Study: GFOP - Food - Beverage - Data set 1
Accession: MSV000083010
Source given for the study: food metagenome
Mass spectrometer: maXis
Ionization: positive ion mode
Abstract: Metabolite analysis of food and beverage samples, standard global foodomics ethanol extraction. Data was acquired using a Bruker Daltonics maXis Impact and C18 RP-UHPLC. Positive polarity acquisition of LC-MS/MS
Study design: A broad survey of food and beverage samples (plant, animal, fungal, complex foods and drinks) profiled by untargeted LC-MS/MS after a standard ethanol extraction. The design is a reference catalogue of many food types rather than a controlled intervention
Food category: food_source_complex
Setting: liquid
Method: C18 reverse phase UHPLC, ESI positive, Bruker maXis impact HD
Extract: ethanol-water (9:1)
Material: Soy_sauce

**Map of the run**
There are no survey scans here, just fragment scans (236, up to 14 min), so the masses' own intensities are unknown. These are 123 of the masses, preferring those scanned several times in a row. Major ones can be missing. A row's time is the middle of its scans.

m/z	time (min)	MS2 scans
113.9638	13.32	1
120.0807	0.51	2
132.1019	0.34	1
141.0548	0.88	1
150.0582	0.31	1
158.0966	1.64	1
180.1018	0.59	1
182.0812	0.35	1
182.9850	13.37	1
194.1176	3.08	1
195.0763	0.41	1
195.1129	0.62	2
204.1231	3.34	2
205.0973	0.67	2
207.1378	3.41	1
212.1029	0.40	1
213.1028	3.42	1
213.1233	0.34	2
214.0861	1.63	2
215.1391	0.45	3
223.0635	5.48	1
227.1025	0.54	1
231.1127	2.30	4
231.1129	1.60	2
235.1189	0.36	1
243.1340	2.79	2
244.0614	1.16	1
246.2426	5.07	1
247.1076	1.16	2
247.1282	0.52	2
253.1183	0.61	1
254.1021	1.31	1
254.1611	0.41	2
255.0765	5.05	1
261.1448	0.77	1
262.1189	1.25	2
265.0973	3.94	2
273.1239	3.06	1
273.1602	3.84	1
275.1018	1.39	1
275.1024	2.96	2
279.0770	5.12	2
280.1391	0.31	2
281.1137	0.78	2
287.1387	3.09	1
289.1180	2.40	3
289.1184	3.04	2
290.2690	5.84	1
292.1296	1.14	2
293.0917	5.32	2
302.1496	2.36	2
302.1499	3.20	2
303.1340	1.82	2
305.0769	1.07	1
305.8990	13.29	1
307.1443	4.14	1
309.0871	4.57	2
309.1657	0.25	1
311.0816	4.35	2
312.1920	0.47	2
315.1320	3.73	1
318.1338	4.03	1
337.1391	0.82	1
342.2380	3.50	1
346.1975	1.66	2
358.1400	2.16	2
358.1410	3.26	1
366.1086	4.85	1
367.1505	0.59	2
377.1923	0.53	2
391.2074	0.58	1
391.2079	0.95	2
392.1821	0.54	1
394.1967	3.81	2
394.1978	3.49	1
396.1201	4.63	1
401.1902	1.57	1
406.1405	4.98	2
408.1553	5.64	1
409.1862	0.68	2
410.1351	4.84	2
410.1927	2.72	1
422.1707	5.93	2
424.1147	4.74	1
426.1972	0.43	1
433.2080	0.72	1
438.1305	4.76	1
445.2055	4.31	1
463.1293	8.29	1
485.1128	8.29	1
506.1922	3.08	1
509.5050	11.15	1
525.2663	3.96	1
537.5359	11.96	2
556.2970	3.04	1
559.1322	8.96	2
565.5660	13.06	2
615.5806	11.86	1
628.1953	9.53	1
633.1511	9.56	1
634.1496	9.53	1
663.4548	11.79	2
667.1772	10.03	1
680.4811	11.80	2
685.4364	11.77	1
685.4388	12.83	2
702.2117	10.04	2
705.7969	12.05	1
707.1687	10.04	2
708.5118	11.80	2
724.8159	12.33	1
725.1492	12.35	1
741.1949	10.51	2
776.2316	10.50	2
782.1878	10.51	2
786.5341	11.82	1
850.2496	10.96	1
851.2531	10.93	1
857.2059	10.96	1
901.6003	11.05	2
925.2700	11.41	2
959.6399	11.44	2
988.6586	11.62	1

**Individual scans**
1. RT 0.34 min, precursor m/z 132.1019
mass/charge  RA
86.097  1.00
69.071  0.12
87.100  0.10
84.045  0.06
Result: Tentatively Leucine, CC(C)CC(N)C(=O)O or a related isomer (C6H13NO2, [M+H]+).
Peak formulas, by exact mass: 69.071 = C5H9+ | 84.045 = C4H6NO+ | 86.097 = C5H12N+

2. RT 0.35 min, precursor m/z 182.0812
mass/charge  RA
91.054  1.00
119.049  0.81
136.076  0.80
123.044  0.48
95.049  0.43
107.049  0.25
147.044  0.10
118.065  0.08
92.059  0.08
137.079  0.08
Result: Putatively Tyrosine (C9H11NO3, [M+H]+): NC(Cc1ccc(O)cc1)C(=O)O.
Peak formulas, by exact mass: 91.054 = C7H7+ benzyl/tropylium | 95.049 = C6H7O+ | 107.049 = C7H7O+ hydroxybenzyl | 118.065 = C8H8N+ | 119.049 = C8H7O+ | 123.044 = C7H7O2+ | 136.076 = C8H10NO+ tyrosine immonium | 147.044 = C9H7O2+

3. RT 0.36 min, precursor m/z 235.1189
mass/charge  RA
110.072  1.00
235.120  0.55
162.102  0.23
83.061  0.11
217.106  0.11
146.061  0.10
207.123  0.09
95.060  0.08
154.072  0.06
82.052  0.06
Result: [M+H]+ of C11H14N4O2, probably Cyclo(his-pro), O=C1C(Cc2cnc[nH]2)N=C(O)C2CCCN12.
Peak formulas, by exact mass: 83.061 = C4H7N2+ | 95.060 = C5H7N2+ | 110.072 = C5H8N3+ histidine immonium | 146.061 = C9H8NO+ | 162.102 = C9H12N3+ | 207.123 = C10H15N4O+ | 235.120 = precursor
Chance of each structure for C11H14N4O2 [M+H]+: Cyclo(his-pro), O=C1C(Cc2cnc[nH]2)N=C(O)C2CCCN12 (0.88) | something else (0.12)

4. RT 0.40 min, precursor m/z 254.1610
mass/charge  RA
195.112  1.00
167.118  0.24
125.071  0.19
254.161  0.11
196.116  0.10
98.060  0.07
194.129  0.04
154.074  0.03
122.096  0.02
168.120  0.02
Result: Tentatively Verpacamide A, NC(N)=NCCCC1NC(=O)C2CCCN2C1=O or a related isomer (C11H19N5O2, [M+H]+).
Peak formulas, by exact mass: 98.060 = C5H8NO+ | 125.071 = C6H9N2O+ | 167.118 = C9H15N2O+ | 195.112 = C10H15N2O2+ | 254.161 = precursor

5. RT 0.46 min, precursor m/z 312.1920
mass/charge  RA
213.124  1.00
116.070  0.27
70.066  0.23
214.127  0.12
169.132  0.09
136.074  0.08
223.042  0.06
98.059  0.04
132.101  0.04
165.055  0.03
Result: [M+H]+ of C15H25N3O4: Val-pro-pro, CC(C)C(N)C(=O)N1CCCC1C(=O)N1CCCC1C(=O)O, or an isomer much like it.
Peak formulas, by exact mass: 70.066 = C4H8N+ | 116.070 = C5H10NO2+ | 213.124 = C10H17N2O3+

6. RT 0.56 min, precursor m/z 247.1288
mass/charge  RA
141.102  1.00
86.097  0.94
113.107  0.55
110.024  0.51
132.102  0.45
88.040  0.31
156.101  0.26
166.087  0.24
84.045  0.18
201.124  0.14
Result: C10H18N2O5, [M+H]+: aspartylleucine or an isomer (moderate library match). CC(C)CC(NC(=O)C(N)CC(=O)O)C(=O)O.
Peak formulas, by exact mass: 84.045 = C4H6NO+ | 86.097 = C5H12N+ | 88.040 = C3H6NO2+ | 110.024 = C5H4NO2+ | 113.107 = C6H13N2+ | 132.102 = C6H14NO2+ | 141.102 = C7H13N2O+ | 156.101 = C8H14NO2+ | 166.087 = C9H12NO2+ | 201.124 = C9H17N2O3+

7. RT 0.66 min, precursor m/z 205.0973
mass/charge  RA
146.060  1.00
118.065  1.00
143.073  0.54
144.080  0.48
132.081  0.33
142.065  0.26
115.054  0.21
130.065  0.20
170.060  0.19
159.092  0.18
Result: Neutral formula C11H12N2O2 ([M+H]+); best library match Tryptophan, SMILES NC(Cc1c[nH]c2ccccc12)C(=O)O.
Peak formulas, by exact mass: 115.054 = C9H7+ | 118.065 = C8H8N+ | 130.065 = C9H8N+ indolylmethyl (quinolinium) | 132.081 = C9H10N+ | 142.065 = C10H8N+ | 143.073 = C10H9N+• | 144.080 = C10H10N+ | 146.060 = C9H8NO+ | 159.092 = C10H11N2+ tryptophan immonium | 170.060 = C11H8NO+

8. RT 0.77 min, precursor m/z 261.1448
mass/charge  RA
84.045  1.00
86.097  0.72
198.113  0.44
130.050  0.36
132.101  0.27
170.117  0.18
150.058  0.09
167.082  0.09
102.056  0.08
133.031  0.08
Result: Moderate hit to gamma-Glutamylleucine, CC(C)CC(NC(=O)CCC(N)C(=O)O)C(=O)O; C11H20N2O5 as [M+H]+. The formula is firmer than the structure.
Peak formulas, by exact mass: 84.045 = C4H6NO+ | 86.097 = C5H12N+ | 130.050 = C5H8NO3+ | 132.101 = C6H14NO2+ | 170.117 = C9H16NO2+ | 198.113 = C10H16NO3+

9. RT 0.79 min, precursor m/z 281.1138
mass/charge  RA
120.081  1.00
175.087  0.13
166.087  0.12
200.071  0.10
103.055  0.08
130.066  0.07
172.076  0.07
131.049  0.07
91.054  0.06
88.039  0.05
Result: C13H16N2O5, seen as [M+H]+. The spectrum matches Asp-Phe, NC(CC(=O)O)C(=O)NC(Cc1ccccc1)C(=O)O (MSI level 2).
Peak formulas, by exact mass: 88.039 = C3H6NO2+ | 91.054 = C7H7+ benzyl/tropylium | 103.055 = C8H7+ | 120.081 = C8H10N+ phenylalanine immonium | 130.066 = C9H8N+ | 131.049 = C9H7O+ | 166.087 = C9H12NO2+ | 172.076 = C11H10NO+ | 175.087 = C10H11N2O+ | 200.071 = C12H10NO2+

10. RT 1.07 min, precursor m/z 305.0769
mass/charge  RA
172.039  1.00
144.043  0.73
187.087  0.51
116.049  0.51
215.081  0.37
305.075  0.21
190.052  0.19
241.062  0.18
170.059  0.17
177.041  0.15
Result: Tentatively 2-(2-oxo-1,2-dihydroquinoline-4-carboxamido)succinic acid, O=C(O)CC(NC(=O)c1cc(O)nc2ccccc12)C(=O)O or a related isomer (C14H12N2O6, [M+H]+).
Peak formulas, by exact mass: 116.049 = C8H6N+ | 170.059 = C11H8NO+ | 172.039 = C10H6NO2+ | 177.041 = C9H7NO3+• | 187.087 = C11H11N2O+ | 215.081 = C12H11N2O2+ | 305.075 = precursor
Chance of each structure for C14H12N2O6 [M+H]+: 2-(2-oxo-1,2-dihydroquinoline-4-carboxamido)succinic acid, O=C(O)CC(NC(=O)c1cc(O)nc2ccccc12)C(=O)O (0.15) | something else (0.85)

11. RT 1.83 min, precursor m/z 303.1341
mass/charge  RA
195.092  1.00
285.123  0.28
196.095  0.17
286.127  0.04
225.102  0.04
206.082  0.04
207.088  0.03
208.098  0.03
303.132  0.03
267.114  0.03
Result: [M+H]+ of C16H18N2O4; best candidate, uncertain: Aspergillspin B, OCC(O)C(O)CC(O)c1nccc2c1[nH]c1ccccc12. Likely class: Harmala alkaloids.
Peak formulas, by exact mass: 195.092 = C13H11N2+ | 285.123 = C16H17N2O3+ | 303.132 = precursor
Chance of each structure for C16H18N2O4 [M+H]+: Aspergillspin B, OCC(O)C(O)CC(O)c1nccc2c1[nH]c1ccccc12 (0.63) | something else (0.37)

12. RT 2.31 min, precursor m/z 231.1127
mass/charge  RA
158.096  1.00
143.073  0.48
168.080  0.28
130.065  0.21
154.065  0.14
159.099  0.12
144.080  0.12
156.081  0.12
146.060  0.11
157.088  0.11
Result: Neutral formula C13H14N2O2 ([M+H]+); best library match Tetrahydroharman-3-carboxylic acid, SMILES CC1NC(C(=O)O)Cc2c1[nH]c1ccccc21. Stereochemistry is not determined.
Peak formulas, by exact mass: 130.065 = C9H8N+ indolylmethyl (quinolinium) | 143.073 = C10H9N+• | 146.060 = C9H8NO+ | 154.065 = C11H8N+ | 156.081 = C11H10N+ | 157.088 = C11H11N+• | 158.096 = C11H12N+ | 168.080 = C12H10N+

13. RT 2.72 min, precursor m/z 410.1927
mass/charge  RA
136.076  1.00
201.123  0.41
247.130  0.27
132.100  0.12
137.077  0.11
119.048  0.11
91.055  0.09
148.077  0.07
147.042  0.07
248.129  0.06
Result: Tentatively Tyr-Ile-Asp, CCC(C)C(NC(=O)C(N)Cc1ccc(O)cc1)C(=O)NC(CC(=O)O)C(=O)O or a related isomer (C19H27N3O7, [M+H]+).
Peak formulas, by exact mass: 91.055 = C7H7+ | 119.048 = C6H5N3+• | 136.076 = C8H10NO+ | 201.123 = C9H17N2O3+ | 248.129 = C14H18NO3+

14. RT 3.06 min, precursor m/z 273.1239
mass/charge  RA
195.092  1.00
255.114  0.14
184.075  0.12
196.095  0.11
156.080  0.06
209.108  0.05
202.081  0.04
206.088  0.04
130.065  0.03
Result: [M+H]+ of C15H16N2O3; best candidate, uncertain: 4-(9H-Pyrido[3,4-b]indol-1-yl)-1,2,4-butanetriol, OCC(O)CC(O)c1nccc2c1[nH]c1ccccc12. Likely class: Harmala alkaloids.
Peak formulas, by exact mass: 156.080 = C11H10N+ | 184.075 = C12H10NO+ | 195.092 = C13H11N2+ | 209.108 = C14H13N2+ | 255.114 = C15H15N2O2+
Chance of each structure for C15H16N2O3 [M+H]+: 4-(9H-Pyrido[3,4-b]indol-1-yl)-1,2,4-butanetriol, OCC(O)CC(O)c1nccc2c1[nH]c1ccccc12 (0.53) | Cc1cnc(C(O)C(O)CO)c2[nH]c3ccccc3c12 (in silico) (0.03) | something else (0.44)

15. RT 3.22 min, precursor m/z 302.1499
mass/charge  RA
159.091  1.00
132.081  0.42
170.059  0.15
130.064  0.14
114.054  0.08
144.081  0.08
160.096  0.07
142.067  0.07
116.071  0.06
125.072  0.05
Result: [M+H]+ of C16H19N3O3; probably trp-pro, NC(Cc1c[nH]c2ccccc12)C(=O)N1CCCC1C(=O)O or a near isomer.
Peak formulas, by exact mass: 116.071 = C5H10NO2+ | 125.072 = C6H9N2O+ | 130.064 = C9H8N+ | 132.081 = C9H10N+ | 144.081 = C10H10N+ | 159.091 = C10H11N2+ | 170.059 = C11H8NO+

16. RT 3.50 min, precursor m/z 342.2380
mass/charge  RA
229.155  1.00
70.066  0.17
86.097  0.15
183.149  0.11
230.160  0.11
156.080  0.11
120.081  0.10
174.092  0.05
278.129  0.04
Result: [M+H]+ of C17H31N3O4: diprotin A, CCC(C)C(N)C(=O)N1CCCC1C(=O)NC(C(=O)O)C(C)CC, or an isomer much like it. Likely class: Carboxylic acids and derivatives.
Peak formulas, by exact mass: 86.097 = C5H12N+ | 120.081 = C8H10N+ | 174.092 = C11H12NO+ | 183.149 = C10H19N2O+ | 229.155 = C11H21N2O3+
Chance of each structure for C17H31N3O4 [M+H]+: diprotin A, CCC(C)C(N)C(=O)N1CCCC1C(=O)NC(C(=O)O)C(C)CC (0.15) | Leu-Pro-Ile, CCC(C)C(NC(=O)C1CCCN1C(=O)C(N)CC(C)C)C(=O)O (0.04) | Ile-Pro-Leu, CCC(C)C(N)C(=O)N1CCCC1C(=O)NC(CC(C)C)C(=O)O (0.04) | something else (0.77)

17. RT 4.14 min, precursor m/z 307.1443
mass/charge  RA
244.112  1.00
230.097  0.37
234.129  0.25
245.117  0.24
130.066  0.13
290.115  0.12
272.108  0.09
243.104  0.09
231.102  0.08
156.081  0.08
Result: [M+H]+ of C19H18N2O2; best candidate, uncertain: O=C(O)C1Cc2c([nH]c3ccccc23)C(Cc2ccccc2)N1.
Peak formulas, by exact mass: 130.066 = C9H8N+ | 156.081 = C11H10N+ | 230.097 = C17H12N+ | 234.129 = C17H16N+ | 244.112 = C18H14N+
Chance of each structure for C19H18N2O2 [M+H]+: O=C(O)C1Cc2c([nH]c3ccccc23)C(Cc2ccccc2)N1 (0.68) | something else (0.32)

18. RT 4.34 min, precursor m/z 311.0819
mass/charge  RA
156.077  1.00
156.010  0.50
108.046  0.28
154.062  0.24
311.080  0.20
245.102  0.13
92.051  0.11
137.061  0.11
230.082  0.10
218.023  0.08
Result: Putatively Sulfadimethoxine (C12H14N4O4S, [M+H]+): COc1cc(NS(=O)(=O)c2ccc(N)cc2)nc(OC)n1 Could also be Sulfadoxine (COc1ncnc(NS(=O)(=O)c2ccc(N)cc2)c1OC).
Peak formulas, by exact mass: 154.062 = C6H8N3O2+ | 156.010 = C4H4N4OS+• | 156.077 = C6H10N3O2+ | 218.023 = C6H8N3O4S+ | 311.080 = precursor

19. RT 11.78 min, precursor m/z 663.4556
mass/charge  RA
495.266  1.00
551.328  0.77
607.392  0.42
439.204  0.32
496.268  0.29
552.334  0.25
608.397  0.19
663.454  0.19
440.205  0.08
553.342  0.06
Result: [M+H]+, C42H63O4P, CC(C)(C)c1cc(C(C)(C)C)ccc1OP(=O)(Oc1ccc(C(C)(C)C)cc1C(C)(C)C)Oc1ccc(C(C)(C)C)cc1C(C)(C)C, Tris(2,4-di-tert-butylphenyl)phosphate [level 2].
Peak formulas, by exact mass: 439.204 = C26H32O4P+ | 495.266 = C30H40O4P+ | 551.328 = C34H48O4P+ | 607.392 = C38H56O4P+ | 663.454 = precursor

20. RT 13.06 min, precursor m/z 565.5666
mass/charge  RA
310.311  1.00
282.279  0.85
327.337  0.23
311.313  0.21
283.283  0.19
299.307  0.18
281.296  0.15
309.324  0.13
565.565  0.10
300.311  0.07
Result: Tentatively N-[2-(hexadecanoylamino)ethyl]octadecanamide, CCCCCCCCCCCCCCCCCC(=O)NCCNC(=O)CCCCCCCCCCCCCCC or a related isomer (C36H72N2O2, [M+H]+).
Peak formulas, by exact mass: 281.296 = C18H37N2+ | 282.279 = C18H36NO+ | 299.307 = C18H39N2O+ | 310.311 = C20H40NO+ | 327.337 = C20H43N2O+ | 565.565 = precursor

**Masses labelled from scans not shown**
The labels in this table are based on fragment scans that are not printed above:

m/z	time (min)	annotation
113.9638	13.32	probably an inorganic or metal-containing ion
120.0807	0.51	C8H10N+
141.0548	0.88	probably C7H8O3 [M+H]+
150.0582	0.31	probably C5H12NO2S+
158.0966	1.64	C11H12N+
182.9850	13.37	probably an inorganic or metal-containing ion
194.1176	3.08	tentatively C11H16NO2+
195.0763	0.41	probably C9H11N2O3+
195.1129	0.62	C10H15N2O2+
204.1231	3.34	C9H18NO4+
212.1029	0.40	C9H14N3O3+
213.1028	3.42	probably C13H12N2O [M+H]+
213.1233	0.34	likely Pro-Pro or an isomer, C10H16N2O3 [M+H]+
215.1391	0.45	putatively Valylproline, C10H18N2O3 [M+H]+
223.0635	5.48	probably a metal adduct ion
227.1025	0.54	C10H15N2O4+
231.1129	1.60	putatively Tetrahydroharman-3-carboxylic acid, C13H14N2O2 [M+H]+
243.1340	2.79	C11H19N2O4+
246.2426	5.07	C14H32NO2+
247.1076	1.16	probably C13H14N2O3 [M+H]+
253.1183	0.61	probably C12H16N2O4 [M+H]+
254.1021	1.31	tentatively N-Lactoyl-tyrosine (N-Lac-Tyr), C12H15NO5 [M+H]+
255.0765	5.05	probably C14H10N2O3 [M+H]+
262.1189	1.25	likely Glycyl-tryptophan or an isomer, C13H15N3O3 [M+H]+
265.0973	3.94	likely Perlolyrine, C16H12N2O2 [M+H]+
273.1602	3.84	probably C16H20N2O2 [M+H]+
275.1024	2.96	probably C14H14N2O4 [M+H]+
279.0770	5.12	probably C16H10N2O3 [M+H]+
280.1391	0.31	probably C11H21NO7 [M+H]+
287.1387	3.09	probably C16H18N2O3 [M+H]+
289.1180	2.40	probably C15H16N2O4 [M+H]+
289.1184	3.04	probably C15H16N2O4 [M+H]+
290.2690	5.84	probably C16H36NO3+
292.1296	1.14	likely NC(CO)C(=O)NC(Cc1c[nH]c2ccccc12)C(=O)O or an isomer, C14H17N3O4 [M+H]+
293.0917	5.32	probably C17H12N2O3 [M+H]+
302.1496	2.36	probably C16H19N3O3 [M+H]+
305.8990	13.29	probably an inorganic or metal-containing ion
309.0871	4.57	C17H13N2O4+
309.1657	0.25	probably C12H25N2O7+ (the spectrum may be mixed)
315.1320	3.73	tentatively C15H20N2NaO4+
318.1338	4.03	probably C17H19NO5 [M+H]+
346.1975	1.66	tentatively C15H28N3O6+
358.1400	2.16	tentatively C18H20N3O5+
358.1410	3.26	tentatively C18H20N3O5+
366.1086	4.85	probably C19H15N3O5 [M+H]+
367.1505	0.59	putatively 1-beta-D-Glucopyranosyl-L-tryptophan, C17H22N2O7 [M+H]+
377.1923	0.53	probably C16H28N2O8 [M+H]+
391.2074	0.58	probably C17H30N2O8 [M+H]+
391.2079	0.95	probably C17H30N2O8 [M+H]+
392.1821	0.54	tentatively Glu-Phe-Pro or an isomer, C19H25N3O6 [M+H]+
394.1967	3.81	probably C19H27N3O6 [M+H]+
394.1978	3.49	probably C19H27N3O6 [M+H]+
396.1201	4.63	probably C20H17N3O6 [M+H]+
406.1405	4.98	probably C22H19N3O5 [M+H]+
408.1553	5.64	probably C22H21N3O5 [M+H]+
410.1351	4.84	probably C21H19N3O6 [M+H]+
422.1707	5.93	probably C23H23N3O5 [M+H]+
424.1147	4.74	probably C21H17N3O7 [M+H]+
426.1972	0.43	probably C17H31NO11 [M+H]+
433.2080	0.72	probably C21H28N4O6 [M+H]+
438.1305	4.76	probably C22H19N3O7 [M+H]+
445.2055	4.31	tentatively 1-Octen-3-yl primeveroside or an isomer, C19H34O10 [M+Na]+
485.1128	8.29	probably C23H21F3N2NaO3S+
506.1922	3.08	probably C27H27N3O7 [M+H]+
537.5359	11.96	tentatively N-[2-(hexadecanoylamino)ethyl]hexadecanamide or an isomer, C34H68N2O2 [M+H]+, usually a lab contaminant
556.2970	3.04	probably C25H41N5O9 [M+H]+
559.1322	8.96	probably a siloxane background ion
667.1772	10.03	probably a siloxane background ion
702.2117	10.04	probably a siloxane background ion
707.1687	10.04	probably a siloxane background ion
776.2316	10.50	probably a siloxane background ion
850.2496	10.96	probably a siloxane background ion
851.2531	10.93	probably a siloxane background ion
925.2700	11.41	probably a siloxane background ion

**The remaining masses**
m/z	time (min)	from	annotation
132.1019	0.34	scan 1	tentatively Leucine or an isomer, C6H13NO2 [M+H]+
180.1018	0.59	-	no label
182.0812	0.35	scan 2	putatively Tyrosine, C9H11NO3 [M+H]+
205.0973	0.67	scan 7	putatively Tryptophan, C11H12N2O2 [M+H]+
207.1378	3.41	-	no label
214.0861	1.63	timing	probably [M+H-NH3]+ of the molecule that gives 231.1129 (putatively Tetrahydroharman-3-carboxylic acid)
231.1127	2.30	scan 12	putatively Tetrahydroharman-3-carboxylic acid, C13H14N2O2 [M+H]+
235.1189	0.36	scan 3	likely Cyclo(his-pro), C11H14N4O2 [M+H]+
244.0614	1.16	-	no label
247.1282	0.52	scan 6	tentatively aspartylleucine or an isomer, C10H18N2O5 [M+H]+
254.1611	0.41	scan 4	tentatively Verpacamide A or an isomer, C11H19N5O2 [M+H]+
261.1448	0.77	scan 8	tentatively gamma-Glutamylleucine or an isomer, C11H20N2O5 [M+H]+
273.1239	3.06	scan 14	tentatively 4-(9H-Pyrido[3,4-b]indol-1-yl)-1,2,4-butanetriol, C15H16N2O3 [M+H]+
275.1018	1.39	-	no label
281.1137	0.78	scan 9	putatively Asp-Phe, C13H16N2O5 [M+H]+
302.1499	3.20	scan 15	likely trp-pro or an isomer, C16H19N3O3 [M+H]+
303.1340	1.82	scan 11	tentatively Aspergillspin B, C16H18N2O4 [M+H]+
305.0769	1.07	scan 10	tentatively 2-(2-oxo-1,2-dihydroquinoline-4-carboxamido)succinic acid or an isomer, C14H12N2O6 [M+H]+
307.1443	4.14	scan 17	tentatively O=C(O)C1Cc2c([nH]c3ccccc23)C(Cc2ccccc2)N1, C19H18N2O2 [M+H]+
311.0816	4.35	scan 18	putatively Sulfadimethoxine or an isomer, C12H14N4O4S [M+H]+, often an added standard
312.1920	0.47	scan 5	Val-pro-pro or an isomer, C15H25N3O4 [M+H]+
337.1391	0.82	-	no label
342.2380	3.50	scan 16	diprotin A or an isomer, C17H31N3O4 [M+H]+
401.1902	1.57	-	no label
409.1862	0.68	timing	probably [2M+H]+ of the molecule that gives 205.0973 (putatively Tryptophan)
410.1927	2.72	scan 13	tentatively Tyr-Ile-Asp or an isomer, C19H27N3O7 [M+H]+
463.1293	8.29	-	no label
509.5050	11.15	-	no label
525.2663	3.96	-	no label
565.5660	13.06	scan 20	tentatively N-[2-(hexadecanoylamino)ethyl]octadecanamide or an isomer, C36H72N2O2 [M+H]+, usually a lab contaminant
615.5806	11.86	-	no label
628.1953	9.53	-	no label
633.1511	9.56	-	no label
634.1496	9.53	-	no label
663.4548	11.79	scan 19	putatively Tris(2,4-di-tert-butylphenyl)phosphate, C42H63O4P [M+H]+, usually a lab contaminant
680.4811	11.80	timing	probably [M+NH4]+ of the molecule that gives 663.4548 (putatively Tris(2,4-di-tert-butylphenyl)phosphate), usually a lab contaminant
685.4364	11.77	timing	probably [M+Na]+ of the molecule that gives 663.4548 (putatively Tris(2,4-di-tert-butylphenyl)phosphate), usually a lab contaminant
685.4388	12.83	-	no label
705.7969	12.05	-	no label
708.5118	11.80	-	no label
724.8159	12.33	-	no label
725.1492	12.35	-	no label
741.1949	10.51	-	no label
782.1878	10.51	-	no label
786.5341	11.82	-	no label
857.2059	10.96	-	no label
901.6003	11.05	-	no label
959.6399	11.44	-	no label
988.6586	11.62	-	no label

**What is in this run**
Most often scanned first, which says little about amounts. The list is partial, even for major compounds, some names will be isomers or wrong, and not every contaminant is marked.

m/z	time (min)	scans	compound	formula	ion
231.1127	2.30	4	putatively Tetrahydroharman-3-carboxylic acid	C13H14N2O2	[M+H]+
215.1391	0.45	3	putatively Valylproline	C10H18N2O3	[M+H]+
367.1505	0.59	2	putatively 1-beta-D-Glucopyranosyl-L-tryptophan	C17H22N2O7	[M+H]+
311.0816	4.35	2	putatively Sulfadimethoxine or an isomer, often an added standard	C12H14N4O4S	[M+H]+
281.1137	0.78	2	putatively Asp-Phe	C13H16N2O5	[M+H]+
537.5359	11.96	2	tentatively N-[2-(hexadecanoylamino)ethyl]hexadecanamide or an isomer, usually a lab contaminant	C34H68N2O2	[M+H]+
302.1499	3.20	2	likely trp-pro or an isomer	C16H19N3O3	[M+H]+
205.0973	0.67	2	putatively Tryptophan	C11H12N2O2	[M+H]+
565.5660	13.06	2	tentatively N-[2-(hexadecanoylamino)ethyl]octadecanamide or an isomer, usually a lab contaminant	C36H72N2O2	[M+H]+
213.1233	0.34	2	likely Pro-Pro or an isomer	C10H16N2O3	[M+H]+
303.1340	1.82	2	tentatively Aspergillspin B	C16H18N2O4	[M+H]+
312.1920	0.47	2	Val-pro-pro or an isomer	C15H25N3O4	[M+H]+
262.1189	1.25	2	likely Glycyl-tryptophan or an isomer	C13H15N3O3	[M+H]+
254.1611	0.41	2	tentatively Verpacamide A or an isomer	C11H19N5O2	[M+H]+
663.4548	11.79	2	putatively Tris(2,4-di-tert-butylphenyl)phosphate, usually a lab contaminant	C42H63O4P	[M+H]+
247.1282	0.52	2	tentatively aspartylleucine or an isomer	C10H18N2O5	[M+H]+
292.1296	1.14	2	likely NC(CO)C(=O)NC(Cc1c[nH]c2ccccc12)C(=O)O or an isomer	C14H17N3O4	[M+H]+
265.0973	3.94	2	likely Perlolyrine	C16H12N2O2	[M+H]+
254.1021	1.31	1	tentatively N-Lactoyl-tyrosine (N-Lac-Tyr)	C12H15NO5	[M+H]+
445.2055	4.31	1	tentatively 1-Octen-3-yl primeveroside or an isomer	C19H34O10	[M+Na]+
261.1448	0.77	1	tentatively gamma-Glutamylleucine or an isomer	C11H20N2O5	[M+H]+
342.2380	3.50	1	diprotin A or an isomer	C17H31N3O4	[M+H]+
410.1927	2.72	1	tentatively Tyr-Ile-Asp or an isomer	C19H27N3O7	[M+H]+
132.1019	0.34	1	tentatively Leucine or an isomer	C6H13NO2	[M+H]+
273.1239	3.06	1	tentatively 4-(9H-Pyrido[3,4-b]indol-1-yl)-1,2,4-butanetriol	C15H16N2O3	[M+H]+
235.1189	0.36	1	likely Cyclo(his-pro)	C11H14N4O2	[M+H]+
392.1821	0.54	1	tentatively Glu-Phe-Pro or an isomer	C19H25N3O6	[M+H]+
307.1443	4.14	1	tentatively O=C(O)C1Cc2c([nH]c3ccccc23)C(Cc2ccccc2)N1	C19H18N2O2	[M+H]+
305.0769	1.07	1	tentatively 2-(2-oxo-1,2-dihydroquinoline-4-carboxamido)succinic acid or an isomer	C14H12N2O6	[M+H]+
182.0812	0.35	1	putatively Tyrosine	C9H11NO3	[M+H]+